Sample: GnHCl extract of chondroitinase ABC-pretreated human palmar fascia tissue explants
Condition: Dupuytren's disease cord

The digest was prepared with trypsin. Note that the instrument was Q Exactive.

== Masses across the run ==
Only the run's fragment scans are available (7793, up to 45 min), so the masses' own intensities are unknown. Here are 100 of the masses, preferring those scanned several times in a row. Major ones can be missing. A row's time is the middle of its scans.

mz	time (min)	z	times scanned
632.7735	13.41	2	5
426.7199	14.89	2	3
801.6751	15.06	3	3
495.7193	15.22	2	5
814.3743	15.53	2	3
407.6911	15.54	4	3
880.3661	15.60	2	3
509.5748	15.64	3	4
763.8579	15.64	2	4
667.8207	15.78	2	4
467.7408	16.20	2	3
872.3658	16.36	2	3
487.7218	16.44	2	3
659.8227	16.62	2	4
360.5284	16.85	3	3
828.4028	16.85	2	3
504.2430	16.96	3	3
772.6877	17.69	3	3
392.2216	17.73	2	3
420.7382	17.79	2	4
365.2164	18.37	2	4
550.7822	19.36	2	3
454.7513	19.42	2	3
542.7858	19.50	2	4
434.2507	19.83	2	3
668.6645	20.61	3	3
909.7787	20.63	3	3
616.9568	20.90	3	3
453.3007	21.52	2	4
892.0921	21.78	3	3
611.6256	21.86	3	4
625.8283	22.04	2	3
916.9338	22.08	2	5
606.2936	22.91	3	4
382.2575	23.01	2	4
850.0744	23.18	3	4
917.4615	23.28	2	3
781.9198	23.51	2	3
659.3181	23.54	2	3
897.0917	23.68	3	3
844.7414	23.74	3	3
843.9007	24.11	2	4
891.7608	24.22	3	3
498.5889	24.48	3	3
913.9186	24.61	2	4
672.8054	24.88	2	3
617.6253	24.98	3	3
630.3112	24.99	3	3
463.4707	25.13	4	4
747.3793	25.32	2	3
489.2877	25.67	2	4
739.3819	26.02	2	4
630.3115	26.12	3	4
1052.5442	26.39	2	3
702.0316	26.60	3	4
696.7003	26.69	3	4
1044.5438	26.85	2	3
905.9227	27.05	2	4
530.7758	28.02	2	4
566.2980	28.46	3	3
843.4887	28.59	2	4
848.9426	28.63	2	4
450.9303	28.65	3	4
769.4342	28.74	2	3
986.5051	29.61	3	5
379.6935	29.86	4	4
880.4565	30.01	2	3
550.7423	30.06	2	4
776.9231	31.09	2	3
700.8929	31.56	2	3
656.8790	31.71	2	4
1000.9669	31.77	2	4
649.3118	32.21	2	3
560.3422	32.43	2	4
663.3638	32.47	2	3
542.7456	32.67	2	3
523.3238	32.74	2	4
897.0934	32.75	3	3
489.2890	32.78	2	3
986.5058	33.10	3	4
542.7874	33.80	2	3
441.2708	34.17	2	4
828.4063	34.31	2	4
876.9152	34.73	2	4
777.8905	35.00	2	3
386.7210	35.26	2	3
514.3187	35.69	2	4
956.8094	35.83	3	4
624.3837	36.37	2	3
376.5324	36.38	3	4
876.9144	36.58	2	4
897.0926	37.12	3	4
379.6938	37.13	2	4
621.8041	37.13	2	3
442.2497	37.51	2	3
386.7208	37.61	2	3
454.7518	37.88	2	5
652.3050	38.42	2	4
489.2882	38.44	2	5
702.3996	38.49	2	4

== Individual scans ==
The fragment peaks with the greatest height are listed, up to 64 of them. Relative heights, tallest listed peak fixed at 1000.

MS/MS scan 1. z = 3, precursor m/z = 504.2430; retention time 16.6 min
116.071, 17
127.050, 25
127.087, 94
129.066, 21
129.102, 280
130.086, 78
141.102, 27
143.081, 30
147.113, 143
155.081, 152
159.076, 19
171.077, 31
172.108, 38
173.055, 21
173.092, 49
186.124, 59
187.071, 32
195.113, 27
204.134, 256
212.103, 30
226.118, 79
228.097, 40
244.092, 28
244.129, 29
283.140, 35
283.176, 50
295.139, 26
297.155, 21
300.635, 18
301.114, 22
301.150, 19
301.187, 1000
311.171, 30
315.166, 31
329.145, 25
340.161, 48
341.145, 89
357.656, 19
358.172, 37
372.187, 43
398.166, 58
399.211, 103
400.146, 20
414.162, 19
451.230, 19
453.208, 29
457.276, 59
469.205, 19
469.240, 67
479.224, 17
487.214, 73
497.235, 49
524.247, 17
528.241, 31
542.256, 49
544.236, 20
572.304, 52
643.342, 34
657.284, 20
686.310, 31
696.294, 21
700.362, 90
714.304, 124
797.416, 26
Interpreted peaks:
147.11  y_1
204.13  y_2
301.19  y_3
457.28  y_5
572.30  y_6
643.34  y_7
700.36  y_8
797.42  y_9
399.21  y_9(2+)
173.06  b_2
301.15  b_3
358.17  b_4
487.21  b_5
300.64  b_6(2+)
657.28  b_7
329.15  b_7(2+)
714.30  b_8
357.66  b_8(2+)
129.10  y_1-18
130.09  y_1-17
186.12  y_2-18
283.18  y_3-18
283.14  b_3-18
340.16  b_4-18
341.15  b_4-17
171.08  b_4-17(2+)
469.21  b_5-18
696.29  b_8-18
686.31  a_8
127.09  internal GP-28
129.07  internal GA
155.08  internal GP
159.08  internal GE-28
187.07  internal GE
212.10  internal GGP
226.12  internal PGA
228.10  internal P(ox)GG
244.09  internal GAD
244.13  internal DK
297.16  internal KGE-18
301.11  internal GADG
311.17  internal GVPG
315.17  internal KGE
398.17  internal PGADG
453.21  internal P(ox)GGPGA
497.24  internal PGADGV
Proposed peptides:
* GDKGEP(ox)GGPGADGVPGK - 0.90
Source protein: Collagen alpha-1(III) chain (COL3A1, P02461)

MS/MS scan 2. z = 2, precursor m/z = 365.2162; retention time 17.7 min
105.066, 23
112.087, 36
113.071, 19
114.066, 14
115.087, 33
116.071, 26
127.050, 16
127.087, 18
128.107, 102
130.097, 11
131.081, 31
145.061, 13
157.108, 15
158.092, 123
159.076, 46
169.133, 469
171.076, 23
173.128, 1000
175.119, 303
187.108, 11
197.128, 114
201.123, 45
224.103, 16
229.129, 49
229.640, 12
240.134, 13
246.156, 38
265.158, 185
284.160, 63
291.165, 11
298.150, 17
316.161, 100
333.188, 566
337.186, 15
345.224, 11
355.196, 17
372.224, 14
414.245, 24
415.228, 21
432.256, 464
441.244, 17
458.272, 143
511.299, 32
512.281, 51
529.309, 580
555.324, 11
Interpreted peaks:
175.12  y_1
246.16  y_2
333.19  y_3
432.26  y_4
529.31  y_5
265.16  y_5(2+)
201.12  b_2
157.11  y_1-18
158.09  y_1-17
229.13  y_2-17
316.16  y_3-17
414.25  y_4-18
415.23  y_4-17
511.30  y_5-18
512.28  y_5-17
173.13  a_2
131.08  internal SA-28
159.08  internal SA
169.13  internal PV-28
187.11  internal VS
197.13  internal PV
284.16  internal PVS
355.20  internal PVSA
112.09  Imm-R-17
Proposed peptides:
* SIPVSAR - 0.99
Source protein: Tenascin (TNC, P24821)

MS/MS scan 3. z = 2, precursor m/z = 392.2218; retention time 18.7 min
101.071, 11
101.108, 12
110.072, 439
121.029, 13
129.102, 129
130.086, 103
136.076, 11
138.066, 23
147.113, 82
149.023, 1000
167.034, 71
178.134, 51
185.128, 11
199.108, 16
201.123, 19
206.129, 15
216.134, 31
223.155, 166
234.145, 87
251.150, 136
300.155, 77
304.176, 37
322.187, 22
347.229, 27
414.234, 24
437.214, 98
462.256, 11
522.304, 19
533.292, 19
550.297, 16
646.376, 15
Interpreted peaks:
147.11  y_1
234.15  y_2
347.23  y_3
462.26  y_4
533.29  y_5
646.38  y_6
251.15  b_2
322.19  b_3
437.21  b_4
550.30  b_5
129.10  y_1-18
130.09  y_1-17
216.13  y_2-18
304.18  b_3-18
223.16  a_2
522.30  a_5
185.13  internal LA
201.12  internal LS
300.16  internal LAD
101.11  Imm-K
110.07  Imm-H
Proposed peptides:
* HLADLSK - 0.99
Source protein: Enolase 1 (ENO1, P00924, Saccharomyces cerevisiae), a common contaminant

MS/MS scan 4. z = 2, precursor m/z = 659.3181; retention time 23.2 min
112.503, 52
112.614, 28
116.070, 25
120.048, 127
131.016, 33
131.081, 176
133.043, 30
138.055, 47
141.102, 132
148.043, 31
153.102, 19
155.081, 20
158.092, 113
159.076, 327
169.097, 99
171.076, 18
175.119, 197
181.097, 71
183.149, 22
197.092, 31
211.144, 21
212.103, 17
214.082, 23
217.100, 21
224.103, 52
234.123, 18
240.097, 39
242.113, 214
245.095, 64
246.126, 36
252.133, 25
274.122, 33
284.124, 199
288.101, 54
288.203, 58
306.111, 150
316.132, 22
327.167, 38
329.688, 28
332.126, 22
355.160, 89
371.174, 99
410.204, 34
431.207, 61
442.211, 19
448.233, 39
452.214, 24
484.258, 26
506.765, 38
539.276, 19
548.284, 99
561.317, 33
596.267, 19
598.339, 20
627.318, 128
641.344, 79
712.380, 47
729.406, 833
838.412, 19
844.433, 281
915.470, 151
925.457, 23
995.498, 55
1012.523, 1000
Interpreted peaks:
175.12  y_1
288.20  y_2
448.23  y_3
561.32  y_4
729.41  y_6
844.43  y_7
915.47  y_8
1012.52  y_9
506.77  y_9(2+)
159.08  b_2
306.11  b_3
158.09  y_1-17
431.21  y_3-17
641.34  y_5-17
712.38  y_6-17
995.50  y_9-17
242.11  b_3-64
288.10  b_3-18
410.20  b_5-64
596.27  b_7-64
131.08  a_2
627.32  parent-64(2+)
141.10  internal PA-28
169.10  internal PA
183.15  internal PL-28
211.14  internal PL
217.10  internal M(ox)P-28
245.10  internal M(ox)P
246.13  internal LC(cam)-28
274.12  internal LC(cam)
284.12  internal PAD
316.13  internal AM(ox)P
355.16  internal PADA
371.17  internal PLC(cam)
442.21  internal APLC(cam)
452.21  internal PADAP
484.26  internal PLC(cam)L
133.04  Imm-C(cam)
Proposed peptides:
* SAM(ox)PADAPLC(cam)LR - 0.99
Source protein: Fibromodulin (FMOD, Q06828)

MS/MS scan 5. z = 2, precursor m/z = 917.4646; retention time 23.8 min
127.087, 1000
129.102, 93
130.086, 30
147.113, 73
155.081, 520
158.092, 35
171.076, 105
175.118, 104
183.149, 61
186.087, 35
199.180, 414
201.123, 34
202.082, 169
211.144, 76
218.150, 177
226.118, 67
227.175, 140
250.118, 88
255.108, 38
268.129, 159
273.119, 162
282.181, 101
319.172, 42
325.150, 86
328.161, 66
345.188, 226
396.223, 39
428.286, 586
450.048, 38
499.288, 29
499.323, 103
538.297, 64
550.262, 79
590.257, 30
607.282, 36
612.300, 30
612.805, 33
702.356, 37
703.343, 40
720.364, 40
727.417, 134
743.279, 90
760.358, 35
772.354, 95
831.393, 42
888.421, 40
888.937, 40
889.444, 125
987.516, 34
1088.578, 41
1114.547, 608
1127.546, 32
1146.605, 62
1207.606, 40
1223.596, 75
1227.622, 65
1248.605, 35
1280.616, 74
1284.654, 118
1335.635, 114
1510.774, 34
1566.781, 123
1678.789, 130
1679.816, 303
Interpreted peaks:
147.11  y_1
218.15  y_2
428.29  y_4
499.32  y_5
1088.58  y_10
1248.61  y_11
1335.64  y_12
227.18  b_2
499.29  b_5
129.10  y_1-18
130.09  y_1-17
201.12  y_2-17
199.18  a_2
255.11  internal SNA-18
273.12  internal SNA
282.18  internal LAP
Proposed peptides:
* IISNASC(cam)TTNC(cam)LAPLAK - 0.99
Source protein: Glyceraldehyde-3-phosphate dehydrogenase (GAPDH, P04406)

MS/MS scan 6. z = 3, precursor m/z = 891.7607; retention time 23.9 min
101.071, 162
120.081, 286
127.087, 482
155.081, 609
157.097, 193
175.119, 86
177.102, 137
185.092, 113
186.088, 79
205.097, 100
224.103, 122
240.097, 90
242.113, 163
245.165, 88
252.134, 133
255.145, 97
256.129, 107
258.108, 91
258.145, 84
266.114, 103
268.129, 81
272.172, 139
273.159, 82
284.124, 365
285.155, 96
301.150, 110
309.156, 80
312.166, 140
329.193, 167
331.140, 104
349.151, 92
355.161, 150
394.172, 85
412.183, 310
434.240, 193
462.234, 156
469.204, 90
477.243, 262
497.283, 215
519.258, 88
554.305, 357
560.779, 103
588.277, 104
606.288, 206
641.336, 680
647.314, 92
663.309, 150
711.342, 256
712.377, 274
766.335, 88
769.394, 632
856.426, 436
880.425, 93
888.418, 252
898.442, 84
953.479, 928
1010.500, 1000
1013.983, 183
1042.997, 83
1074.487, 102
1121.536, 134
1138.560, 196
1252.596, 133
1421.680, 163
Interpreted peaks:
175.12  y_1
272.17  y_2
329.19  y_3
497.28  y_5
554.31  y_6
641.34  y_7
712.38  y_8
769.39  y_9
856.43  y_10
953.48  y_11
477.24  y_11(2+)
1010.50  y_12
1138.56  y_13
1421.68  y_16
711.34  y_16(2+)
888.42  y_20(2+)
1013.98  y_23(2+)
205.10  b_2
349.15  b_4
462.23  b_5
647.31  b_7
898.44  b_10
1252.60  b_14
255.15  y_2-17
312.17  y_3-17
1121.54  y_13-17
560.78  y_13-18(2+)
331.14  b_4-18
880.43  b_10-18
177.10  a_2
434.24  a_5
127.09  internal GP-28
155.08  internal GP
157.10  internal SP-28
185.09  internal SP
186.09  internal QG
224.10  internal GSP-18
240.10  internal EQ-18
242.11  internal GSP
252.13  internal GPP
258.11  internal EQ
258.15  internal SGL
266.11  internal PGE-18
268.13  internal GPP(ox)
284.12  internal PGE
309.16  internal GPPG
355.16  internal PP(ox)GS
412.18  internal PGEQ
469.20  internal PGEQG
519.26  internal PPGPP(ox)G
101.07  Imm-Q
120.08  Imm-F
Proposed peptides:
* GFSGLQGPPGPP(ox)GSPGEQGPSGASGPAGPR - 0.65
Source protein: Collagen alpha-1(I) chain (COL1A1, P02452), if the peptide is right

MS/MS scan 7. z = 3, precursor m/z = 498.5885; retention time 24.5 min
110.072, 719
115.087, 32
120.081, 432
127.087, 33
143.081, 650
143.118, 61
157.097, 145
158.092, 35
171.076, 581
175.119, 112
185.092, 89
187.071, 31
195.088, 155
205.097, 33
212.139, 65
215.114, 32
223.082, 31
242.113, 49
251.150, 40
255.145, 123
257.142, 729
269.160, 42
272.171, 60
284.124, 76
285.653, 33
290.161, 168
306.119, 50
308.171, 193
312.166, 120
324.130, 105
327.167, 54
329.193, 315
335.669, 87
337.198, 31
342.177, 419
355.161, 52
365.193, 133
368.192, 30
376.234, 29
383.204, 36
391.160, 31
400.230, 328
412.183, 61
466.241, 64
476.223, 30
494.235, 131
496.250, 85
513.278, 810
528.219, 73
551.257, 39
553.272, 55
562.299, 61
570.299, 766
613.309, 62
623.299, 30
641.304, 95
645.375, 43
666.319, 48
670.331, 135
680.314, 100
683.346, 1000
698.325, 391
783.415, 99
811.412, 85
Interpreted peaks:
175.12  y_1
272.17  y_2
329.19  y_3
400.23  y_4
513.28  y_5
257.14  y_5(2+)
570.30  y_6
285.65  y_6(2+)
683.35  y_7
342.18  y_7(2+)
308.17  b_3
365.19  b_4
494.24  b_5
641.30  b_6
698.33  b_7
811.41  b_8
158.09  y_1-17
255.15  y_2-17
312.17  y_3-17
383.20  y_4-17
496.25  y_5-17
553.27  y_6-17
666.32  y_7-17
290.16  b_3-18
476.22  b_5-18
623.30  b_6-18
680.31  b_7-18
143.12  a_2
337.20  a_4
466.24  a_5
613.31  a_6
670.33  a_7
783.42  a_8
143.08  internal P(ox)G-28
157.10  internal P(ox)A-28
171.08  internal P(ox)G
185.09  internal P(ox)A
187.07  internal GE
195.09  internal HG
205.10  internal FG
242.11  internal GP(ox)A
251.15  internal LH
284.12  internal P(ox)GP(ox)
306.12  internal HGE-18
324.13  internal HGE
355.16  internal P(ox)GP(ox)A
391.16  internal GEFG
412.18  internal P(ox)GP(ox)AG
110.07  Imm-H
120.08  Imm-F
Proposed peptides:
* GLHGEFGLP(ox)GP(ox)AGPR - 0.90
Source protein: Collagen alpha-2(I) chain (COL1A2, P08123)

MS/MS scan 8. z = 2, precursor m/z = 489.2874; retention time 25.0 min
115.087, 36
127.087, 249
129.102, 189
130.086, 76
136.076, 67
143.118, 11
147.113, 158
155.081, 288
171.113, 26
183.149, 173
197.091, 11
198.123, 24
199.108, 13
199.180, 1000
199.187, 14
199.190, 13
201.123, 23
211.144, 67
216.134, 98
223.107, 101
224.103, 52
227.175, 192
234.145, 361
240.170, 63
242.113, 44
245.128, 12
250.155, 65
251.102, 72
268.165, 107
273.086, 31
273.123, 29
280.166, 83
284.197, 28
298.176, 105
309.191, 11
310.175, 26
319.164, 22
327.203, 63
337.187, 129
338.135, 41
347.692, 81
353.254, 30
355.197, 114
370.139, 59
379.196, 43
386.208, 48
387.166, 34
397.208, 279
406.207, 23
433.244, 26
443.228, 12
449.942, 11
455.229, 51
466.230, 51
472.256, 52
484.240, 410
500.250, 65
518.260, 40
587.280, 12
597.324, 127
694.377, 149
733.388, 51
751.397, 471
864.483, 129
Interpreted peaks:
147.11  y_1
234.15  y_2
397.21  y_3
484.24  y_4
597.32  y_5
694.38  y_6
347.69  y_6(2+)
751.40  y_7
864.48  y_8
227.18  b_2
284.20  b_3
129.10  y_1-18
130.09  y_1-17
216.13  y_2-18
379.20  y_3-18
466.23  y_4-18
733.39  y_7-18
199.18  a_2
127.09  internal GP-28
143.12  internal LG-28
155.08  internal GP
171.11  internal LG
183.15  internal PL-28
201.12  internal LS
211.14  internal PL
223.11  internal SY-28
251.10  internal SY
268.17  internal LGP
280.17  internal PLS-18
298.18  internal PLS
338.14  internal SYS
355.20  internal GPLS
136.08  Imm-Y
Proposed peptides:
* ILGPLSYSK - 0.99
Source protein: Lumican (LUM, P51884)

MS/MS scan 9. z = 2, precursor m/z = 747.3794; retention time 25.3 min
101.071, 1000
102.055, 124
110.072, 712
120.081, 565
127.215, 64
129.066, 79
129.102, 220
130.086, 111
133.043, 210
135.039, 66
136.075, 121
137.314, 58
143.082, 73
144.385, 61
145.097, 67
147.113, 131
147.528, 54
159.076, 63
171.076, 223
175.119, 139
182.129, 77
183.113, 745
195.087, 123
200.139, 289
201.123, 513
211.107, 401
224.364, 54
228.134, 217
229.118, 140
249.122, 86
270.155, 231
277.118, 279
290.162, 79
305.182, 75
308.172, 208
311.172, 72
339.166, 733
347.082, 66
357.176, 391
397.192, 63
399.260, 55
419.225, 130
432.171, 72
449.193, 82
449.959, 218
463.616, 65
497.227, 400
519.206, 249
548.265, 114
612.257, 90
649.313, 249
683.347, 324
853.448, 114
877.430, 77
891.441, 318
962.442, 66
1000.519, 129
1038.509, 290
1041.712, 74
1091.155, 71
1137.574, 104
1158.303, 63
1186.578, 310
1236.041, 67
Interpreted peaks:
147.11  y_1
305.18  y_3
419.23  y_4
548.27  y_5
649.31  y_6
891.44  y_8
1038.51  y_9
1137.57  y_10
229.12  b_2
357.18  b_3
129.10  y_1-18
130.09  y_1-17
200.14  y_2-18
211.11  b_2-18
339.17  b_3-18
102.06  a_1
201.12  a_2
432.17  internal TENS
101.07  Imm-Q
120.08  Imm-F
Proposed peptides:
* EVQVFEITENSAK - 0.99
Source protein: Collagen alpha-3(VI) chain (COL6A3, P12111)

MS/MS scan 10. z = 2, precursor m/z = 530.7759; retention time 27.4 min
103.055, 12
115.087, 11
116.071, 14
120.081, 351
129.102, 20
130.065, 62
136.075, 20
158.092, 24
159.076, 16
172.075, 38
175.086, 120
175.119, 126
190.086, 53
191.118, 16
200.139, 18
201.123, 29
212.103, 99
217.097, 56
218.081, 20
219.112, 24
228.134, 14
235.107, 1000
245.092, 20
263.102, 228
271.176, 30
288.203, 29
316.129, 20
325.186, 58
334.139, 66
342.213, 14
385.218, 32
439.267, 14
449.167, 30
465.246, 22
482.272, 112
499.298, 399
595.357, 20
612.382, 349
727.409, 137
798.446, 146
Interpreted peaks:
175.12  y_1
288.20  y_2
499.30  y_4
612.38  y_5
727.41  y_6
798.45  y_7
263.10  b_2
334.14  b_3
449.17  b_4
158.09  y_1-17
271.18  y_2-17
385.22  y_3-17
482.27  y_4-17
595.36  y_5-17
245.09  b_2-18
316.13  b_3-18
235.11  a_2
191.12  internal FA-28
200.14  internal NL-28
212.10  internal PN
219.11  internal FA
228.13  internal NL
325.19  internal IPN
120.08  Imm-F
Proposed peptides:
* DFADIPNLR - 0.99
Source protein: Mimecan (OGN, P20774)

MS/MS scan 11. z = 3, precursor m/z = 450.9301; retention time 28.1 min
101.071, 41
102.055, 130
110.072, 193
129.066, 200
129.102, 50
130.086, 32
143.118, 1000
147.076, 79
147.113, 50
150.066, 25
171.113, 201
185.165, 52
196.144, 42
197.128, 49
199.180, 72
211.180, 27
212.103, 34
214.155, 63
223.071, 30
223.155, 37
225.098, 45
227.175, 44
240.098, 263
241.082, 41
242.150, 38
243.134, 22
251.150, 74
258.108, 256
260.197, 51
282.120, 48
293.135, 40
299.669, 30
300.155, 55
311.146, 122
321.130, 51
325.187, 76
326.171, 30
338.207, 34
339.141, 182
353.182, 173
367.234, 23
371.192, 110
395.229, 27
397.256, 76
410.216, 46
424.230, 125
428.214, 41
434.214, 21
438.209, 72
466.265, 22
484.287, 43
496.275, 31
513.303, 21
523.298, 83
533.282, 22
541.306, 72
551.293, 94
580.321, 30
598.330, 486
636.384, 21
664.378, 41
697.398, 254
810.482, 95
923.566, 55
Interpreted peaks:
147.11  y_1
260.20  y_2
397.26  y_3
484.29  y_4
598.33  y_6
299.67  y_6(2+)
697.40  y_7
923.57  y_9
171.11  b_2
300.16  b_3
428.21  b_4
129.10  y_1-18
130.09  y_1-17
523.30  y_5-18
580.32  y_6-18
143.12  a_2
199.18  internal LL-28
214.16  internal QL-28
223.16  internal HL-28
225.10  internal SH
227.18  internal LL
240.10  internal EQ-18
242.15  internal QL
243.13  internal LE
251.15  internal HL
258.11  internal EQ
282.12  internal GSH
339.14  internal GGSH
353.18  internal LEQ-18
371.19  internal LEQ
101.07  Imm-Q
102.06  Imm-E
110.07  Imm-H
Proposed peptides:
* GLEQLLVGGSHLK - 0.99
Source protein: Collagen alpha-1(VI) chain (COL6A1, P12109)

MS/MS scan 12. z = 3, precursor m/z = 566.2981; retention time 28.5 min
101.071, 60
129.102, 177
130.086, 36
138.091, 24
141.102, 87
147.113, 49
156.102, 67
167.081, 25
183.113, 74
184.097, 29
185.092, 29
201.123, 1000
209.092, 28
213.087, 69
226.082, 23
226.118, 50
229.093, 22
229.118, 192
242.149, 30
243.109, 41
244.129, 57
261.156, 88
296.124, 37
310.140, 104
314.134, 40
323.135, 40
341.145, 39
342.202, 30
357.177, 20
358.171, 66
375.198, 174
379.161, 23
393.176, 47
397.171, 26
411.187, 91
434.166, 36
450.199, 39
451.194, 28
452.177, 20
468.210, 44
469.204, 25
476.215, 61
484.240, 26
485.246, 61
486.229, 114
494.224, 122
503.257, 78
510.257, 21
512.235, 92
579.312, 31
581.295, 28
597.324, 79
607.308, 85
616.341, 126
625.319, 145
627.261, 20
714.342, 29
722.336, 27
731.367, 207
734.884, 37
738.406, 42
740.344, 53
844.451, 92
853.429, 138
Interpreted peaks:
147.11  y_1
261.16  y_2
375.20  y_3
503.26  y_4
616.34  y_5
731.37  y_6
844.45  y_7
734.88  y_13(2+)
229.12  b_2
740.34  b_7
853.43  b_8
129.10  y_1-18
130.09  y_1-17
244.13  y_2-17
358.17  y_3-17
485.25  y_4-18
486.23  y_4-17
714.34  y_6-17
722.34  b_7-18
201.12  a_2
185.09  internal PD-28
213.09  internal PD
229.09  internal NN
242.15  internal LQ
243.11  internal QN
296.12  internal PDT-18
310.14  internal PPD
314.13  internal PDT
342.20  internal LLD
357.18  internal DLQ
411.19  internal PPDT
512.24  internal PPDTT
625.32  internal PPDTTL
101.07  Imm-Q
Proposed peptides:
* DLPPDTTLLDLQNNK - 0.99
Source protein: Decorin (DCN, P07585)

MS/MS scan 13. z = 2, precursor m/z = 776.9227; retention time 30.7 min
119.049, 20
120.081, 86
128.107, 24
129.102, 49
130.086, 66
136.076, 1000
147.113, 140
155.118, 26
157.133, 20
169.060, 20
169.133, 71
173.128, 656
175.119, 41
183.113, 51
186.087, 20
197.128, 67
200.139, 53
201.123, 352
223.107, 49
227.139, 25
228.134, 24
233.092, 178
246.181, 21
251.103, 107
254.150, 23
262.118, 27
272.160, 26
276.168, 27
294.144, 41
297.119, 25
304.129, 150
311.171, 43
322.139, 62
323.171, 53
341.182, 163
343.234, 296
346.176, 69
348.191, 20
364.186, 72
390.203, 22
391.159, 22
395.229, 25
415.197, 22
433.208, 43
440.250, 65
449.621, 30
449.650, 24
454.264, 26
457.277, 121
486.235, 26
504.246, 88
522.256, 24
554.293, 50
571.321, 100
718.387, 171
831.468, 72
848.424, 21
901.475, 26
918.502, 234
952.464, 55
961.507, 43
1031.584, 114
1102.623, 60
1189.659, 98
Interpreted peaks:
147.11  y_1
246.18  y_2
343.23  y_3
457.28  y_4
571.32  y_5
718.39  y_6
831.47  y_7
918.50  y_8
1031.58  y_9
1102.62  y_10
1189.66  y_11
201.12  b_2
364.19  b_3
522.26  b_5
129.10  y_1-18
130.09  y_1-17
440.25  y_4-17
554.29  y_5-17
901.48  y_8-17
183.11  b_2-18
346.18  b_3-18
433.21  b_4-18
504.25  b_5-18
173.13  a_2
169.13  internal PV-28
197.13  internal PV
223.11  internal YS-28
233.09  internal YS-18
251.10  internal YS
254.15  internal SAI-18
262.12  internal FN
272.16  internal SAI
304.13  internal YSA-18
311.17  internal NPV
322.14  internal YSA
348.19  internal SLF
120.08  Imm-F
136.08  Imm-Y
Proposed peptides:
* SLYSAISLFNNPVK - 0.99
Source protein: Asporin (ASPN, Q9BXN1)

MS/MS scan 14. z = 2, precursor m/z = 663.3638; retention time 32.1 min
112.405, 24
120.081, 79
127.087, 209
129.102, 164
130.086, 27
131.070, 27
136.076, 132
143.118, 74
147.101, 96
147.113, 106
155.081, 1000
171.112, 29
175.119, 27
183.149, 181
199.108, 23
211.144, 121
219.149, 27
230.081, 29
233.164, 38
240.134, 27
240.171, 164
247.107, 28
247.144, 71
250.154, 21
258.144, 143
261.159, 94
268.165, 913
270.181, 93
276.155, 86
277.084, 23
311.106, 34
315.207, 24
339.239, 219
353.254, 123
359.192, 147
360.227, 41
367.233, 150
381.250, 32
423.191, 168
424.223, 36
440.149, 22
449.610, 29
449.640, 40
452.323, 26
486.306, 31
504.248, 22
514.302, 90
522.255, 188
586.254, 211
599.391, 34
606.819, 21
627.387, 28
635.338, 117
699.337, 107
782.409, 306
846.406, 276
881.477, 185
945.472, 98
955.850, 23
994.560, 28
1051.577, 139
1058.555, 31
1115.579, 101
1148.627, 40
Interpreted peaks:
147.11  y_1
276.16  y_2
423.19  y_3
586.25  y_4
699.34  y_5
846.41  y_6
945.47  y_7
1058.56  y_8
1115.58  y_9
606.82  y_10(2+)
211.14  b_2
268.17  b_3
381.25  b_4
627.39  b_6
129.10  y_1-18
130.09  y_1-17
258.14  y_2-18
359.19  y_3-64
522.26  y_4-64
635.34  y_5-64
782.41  y_6-64
881.48  y_7-64
994.56  y_8-64
1051.58  y_9-64
1148.63  y_10-64
250.15  b_3-18
183.15  a_2
240.17  a_3
353.25  a_4
599.39  a_6
127.09  internal PG-28
143.12  internal GL-28
155.08  internal PG
171.11  internal GL
219.15  internal VF-28
233.16  internal FL-28
247.14  internal VF
261.16  internal FL
270.18  internal GLV
277.08  internal M(ox)E
311.11  internal YM(ox)
360.23  internal LVF
367.23  internal PGLV
424.22  internal FLY
440.15  internal YM(ox)E
514.30  internal PGLVF
120.08  Imm-F
136.08  Imm-Y
Proposed peptides:
* LPGLVFLYM(ox)EK - 0.99
Source protein: Prolargin (PRELP, P51888)

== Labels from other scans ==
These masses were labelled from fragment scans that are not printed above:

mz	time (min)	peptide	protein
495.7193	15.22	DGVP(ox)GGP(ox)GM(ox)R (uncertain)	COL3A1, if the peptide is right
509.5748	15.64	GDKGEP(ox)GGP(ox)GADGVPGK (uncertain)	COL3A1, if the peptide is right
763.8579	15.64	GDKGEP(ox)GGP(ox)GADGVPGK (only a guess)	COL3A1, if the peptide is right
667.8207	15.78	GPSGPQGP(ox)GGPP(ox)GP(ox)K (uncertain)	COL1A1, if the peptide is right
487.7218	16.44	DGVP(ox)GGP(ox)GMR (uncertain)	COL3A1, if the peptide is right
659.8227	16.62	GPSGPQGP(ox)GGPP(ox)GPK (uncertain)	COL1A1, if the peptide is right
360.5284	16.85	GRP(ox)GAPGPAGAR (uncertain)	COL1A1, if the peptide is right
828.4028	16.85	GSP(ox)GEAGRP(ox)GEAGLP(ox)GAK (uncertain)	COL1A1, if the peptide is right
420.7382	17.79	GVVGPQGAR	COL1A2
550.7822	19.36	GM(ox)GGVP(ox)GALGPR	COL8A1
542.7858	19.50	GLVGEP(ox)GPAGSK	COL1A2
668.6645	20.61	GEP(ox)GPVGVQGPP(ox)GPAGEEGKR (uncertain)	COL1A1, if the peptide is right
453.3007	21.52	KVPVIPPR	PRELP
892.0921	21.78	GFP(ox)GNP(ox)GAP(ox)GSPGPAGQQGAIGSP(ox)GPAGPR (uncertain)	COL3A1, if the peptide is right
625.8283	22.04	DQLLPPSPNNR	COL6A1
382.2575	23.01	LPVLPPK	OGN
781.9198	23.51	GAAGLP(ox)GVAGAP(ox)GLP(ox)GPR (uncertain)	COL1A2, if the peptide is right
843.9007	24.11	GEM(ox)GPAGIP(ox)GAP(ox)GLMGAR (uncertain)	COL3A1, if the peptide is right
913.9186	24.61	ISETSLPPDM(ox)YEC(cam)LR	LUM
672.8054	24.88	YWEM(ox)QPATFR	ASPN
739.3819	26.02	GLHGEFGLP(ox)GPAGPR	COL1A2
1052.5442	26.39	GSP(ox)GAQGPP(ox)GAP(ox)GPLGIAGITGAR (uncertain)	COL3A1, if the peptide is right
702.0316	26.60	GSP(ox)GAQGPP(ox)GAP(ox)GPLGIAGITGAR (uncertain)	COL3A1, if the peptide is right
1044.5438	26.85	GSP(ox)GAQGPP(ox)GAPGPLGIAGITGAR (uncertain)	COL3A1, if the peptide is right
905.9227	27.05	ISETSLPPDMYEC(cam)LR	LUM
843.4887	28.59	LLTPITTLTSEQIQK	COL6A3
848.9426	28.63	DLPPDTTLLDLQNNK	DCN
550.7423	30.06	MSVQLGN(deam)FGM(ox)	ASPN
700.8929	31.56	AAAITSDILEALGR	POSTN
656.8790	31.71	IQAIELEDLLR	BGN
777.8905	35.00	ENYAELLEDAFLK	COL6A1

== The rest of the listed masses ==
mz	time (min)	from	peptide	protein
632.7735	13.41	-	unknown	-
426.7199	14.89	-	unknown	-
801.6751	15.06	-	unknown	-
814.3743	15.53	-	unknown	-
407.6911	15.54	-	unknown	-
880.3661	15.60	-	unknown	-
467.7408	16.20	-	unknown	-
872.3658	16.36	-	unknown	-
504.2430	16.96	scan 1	GDKGEP(ox)GGPGADGVPGK	COL3A1
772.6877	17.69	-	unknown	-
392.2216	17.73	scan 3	HLADLSK	ENO1 of Saccharomyces cerevisiae, a contaminant
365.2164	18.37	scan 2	SIPVSAR	TNC
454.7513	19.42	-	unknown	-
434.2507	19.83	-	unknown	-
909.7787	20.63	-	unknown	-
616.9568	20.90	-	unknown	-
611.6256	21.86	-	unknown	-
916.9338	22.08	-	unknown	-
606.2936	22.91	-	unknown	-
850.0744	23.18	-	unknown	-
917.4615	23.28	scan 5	IISNASC(cam)TTNC(cam)LAPLAK	GAPDH
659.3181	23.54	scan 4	SAM(ox)PADAPLC(cam)LR	FMOD
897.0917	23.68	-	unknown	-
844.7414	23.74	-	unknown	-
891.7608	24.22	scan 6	GFSGLQGPPGPP(ox)GSPGEQGPSGASGPAGPR (uncertain)	COL1A1, if the peptide is right
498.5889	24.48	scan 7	GLHGEFGLP(ox)GP(ox)AGPR	COL1A2
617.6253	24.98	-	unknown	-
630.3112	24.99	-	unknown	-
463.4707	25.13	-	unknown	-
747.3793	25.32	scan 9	EVQVFEITENSAK	COL6A3
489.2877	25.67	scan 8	ILGPLSYSK	LUM
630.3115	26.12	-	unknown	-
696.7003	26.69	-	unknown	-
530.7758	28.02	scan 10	DFADIPNLR	OGN
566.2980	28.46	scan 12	DLPPDTTLLDLQNNK	DCN
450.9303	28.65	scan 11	GLEQLLVGGSHLK	COL6A1
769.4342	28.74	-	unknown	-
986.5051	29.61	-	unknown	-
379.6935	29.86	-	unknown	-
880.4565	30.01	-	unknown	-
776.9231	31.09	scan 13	SLYSAISLFNNPVK	ASPN
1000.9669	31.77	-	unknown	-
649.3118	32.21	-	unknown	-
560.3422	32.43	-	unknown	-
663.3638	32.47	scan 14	LPGLVFLYM(ox)EK	PRELP
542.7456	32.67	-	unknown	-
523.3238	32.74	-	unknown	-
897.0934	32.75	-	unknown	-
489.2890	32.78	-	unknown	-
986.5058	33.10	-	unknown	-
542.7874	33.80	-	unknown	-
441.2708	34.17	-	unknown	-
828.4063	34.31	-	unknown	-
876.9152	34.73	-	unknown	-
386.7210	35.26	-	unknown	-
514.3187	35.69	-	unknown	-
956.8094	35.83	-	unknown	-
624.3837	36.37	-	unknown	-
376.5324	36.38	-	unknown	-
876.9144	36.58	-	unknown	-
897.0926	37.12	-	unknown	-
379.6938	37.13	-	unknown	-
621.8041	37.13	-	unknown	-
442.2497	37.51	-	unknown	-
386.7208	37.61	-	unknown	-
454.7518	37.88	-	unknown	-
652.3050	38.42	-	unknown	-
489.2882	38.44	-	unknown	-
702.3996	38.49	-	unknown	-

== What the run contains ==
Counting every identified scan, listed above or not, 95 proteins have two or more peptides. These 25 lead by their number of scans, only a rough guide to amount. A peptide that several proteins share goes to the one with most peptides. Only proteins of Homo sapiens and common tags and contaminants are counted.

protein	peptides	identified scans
Collagen alpha-2(I) chain (COL1A2, P08123)	56	408
Collagen alpha-1(I) chain (COL1A1, P02452)	54	376
Collagen alpha-1(III) chain (COL3A1, P02461)	47	246
Collagen alpha-3(VI) chain (COL6A3, P12111)	117	200
Collagen alpha-1(XII) chain (COL12A1, Q99715)	64	74
Fibrillin-1 (FBN1, P35555)	58	72
Prolargin (PRELP, P51888)	19	72
Collagen alpha-1(VI) chain (COL6A1, P12109)	34	67
Periostin (POSTN, Q15063)	32	64
Lumican (LUM, P51884)	15	60
Collagen alpha-2(VI) chain (COL6A2, P12110)	28	53
Actin, cytoplasmic 2 (ACTG1, P63261)	17	49
Tenascin (TNC, P24821)	34	44
Biglycan (BGN, P21810)	16	42
Tenascin-X (TNXB, P22105)	37	40
Decorin (DCN, P07585)	20	40
Collagen alpha-1(XIV) chain (COL14A1, Q05707)	33	38
Asporin (ASPN, Q9BXN1)	19	37
Cartilage oligomeric matrix protein (COMP, P49747)	23	35
Vimentin (VIM, P08670)	29	34
Cartilage intermediate layer protein 2 (CILP2, Q8IUL8)	20	34
Transforming growth factor-beta-induced protein ig-h3 (TGFBI, Q15582)	19	33
Fibromodulin (FMOD, Q06828)	10	29
Fibronectin (FN1, P02751)	26	26
Collagen alpha-2(V) chain (COL5A2, P05997)	15	24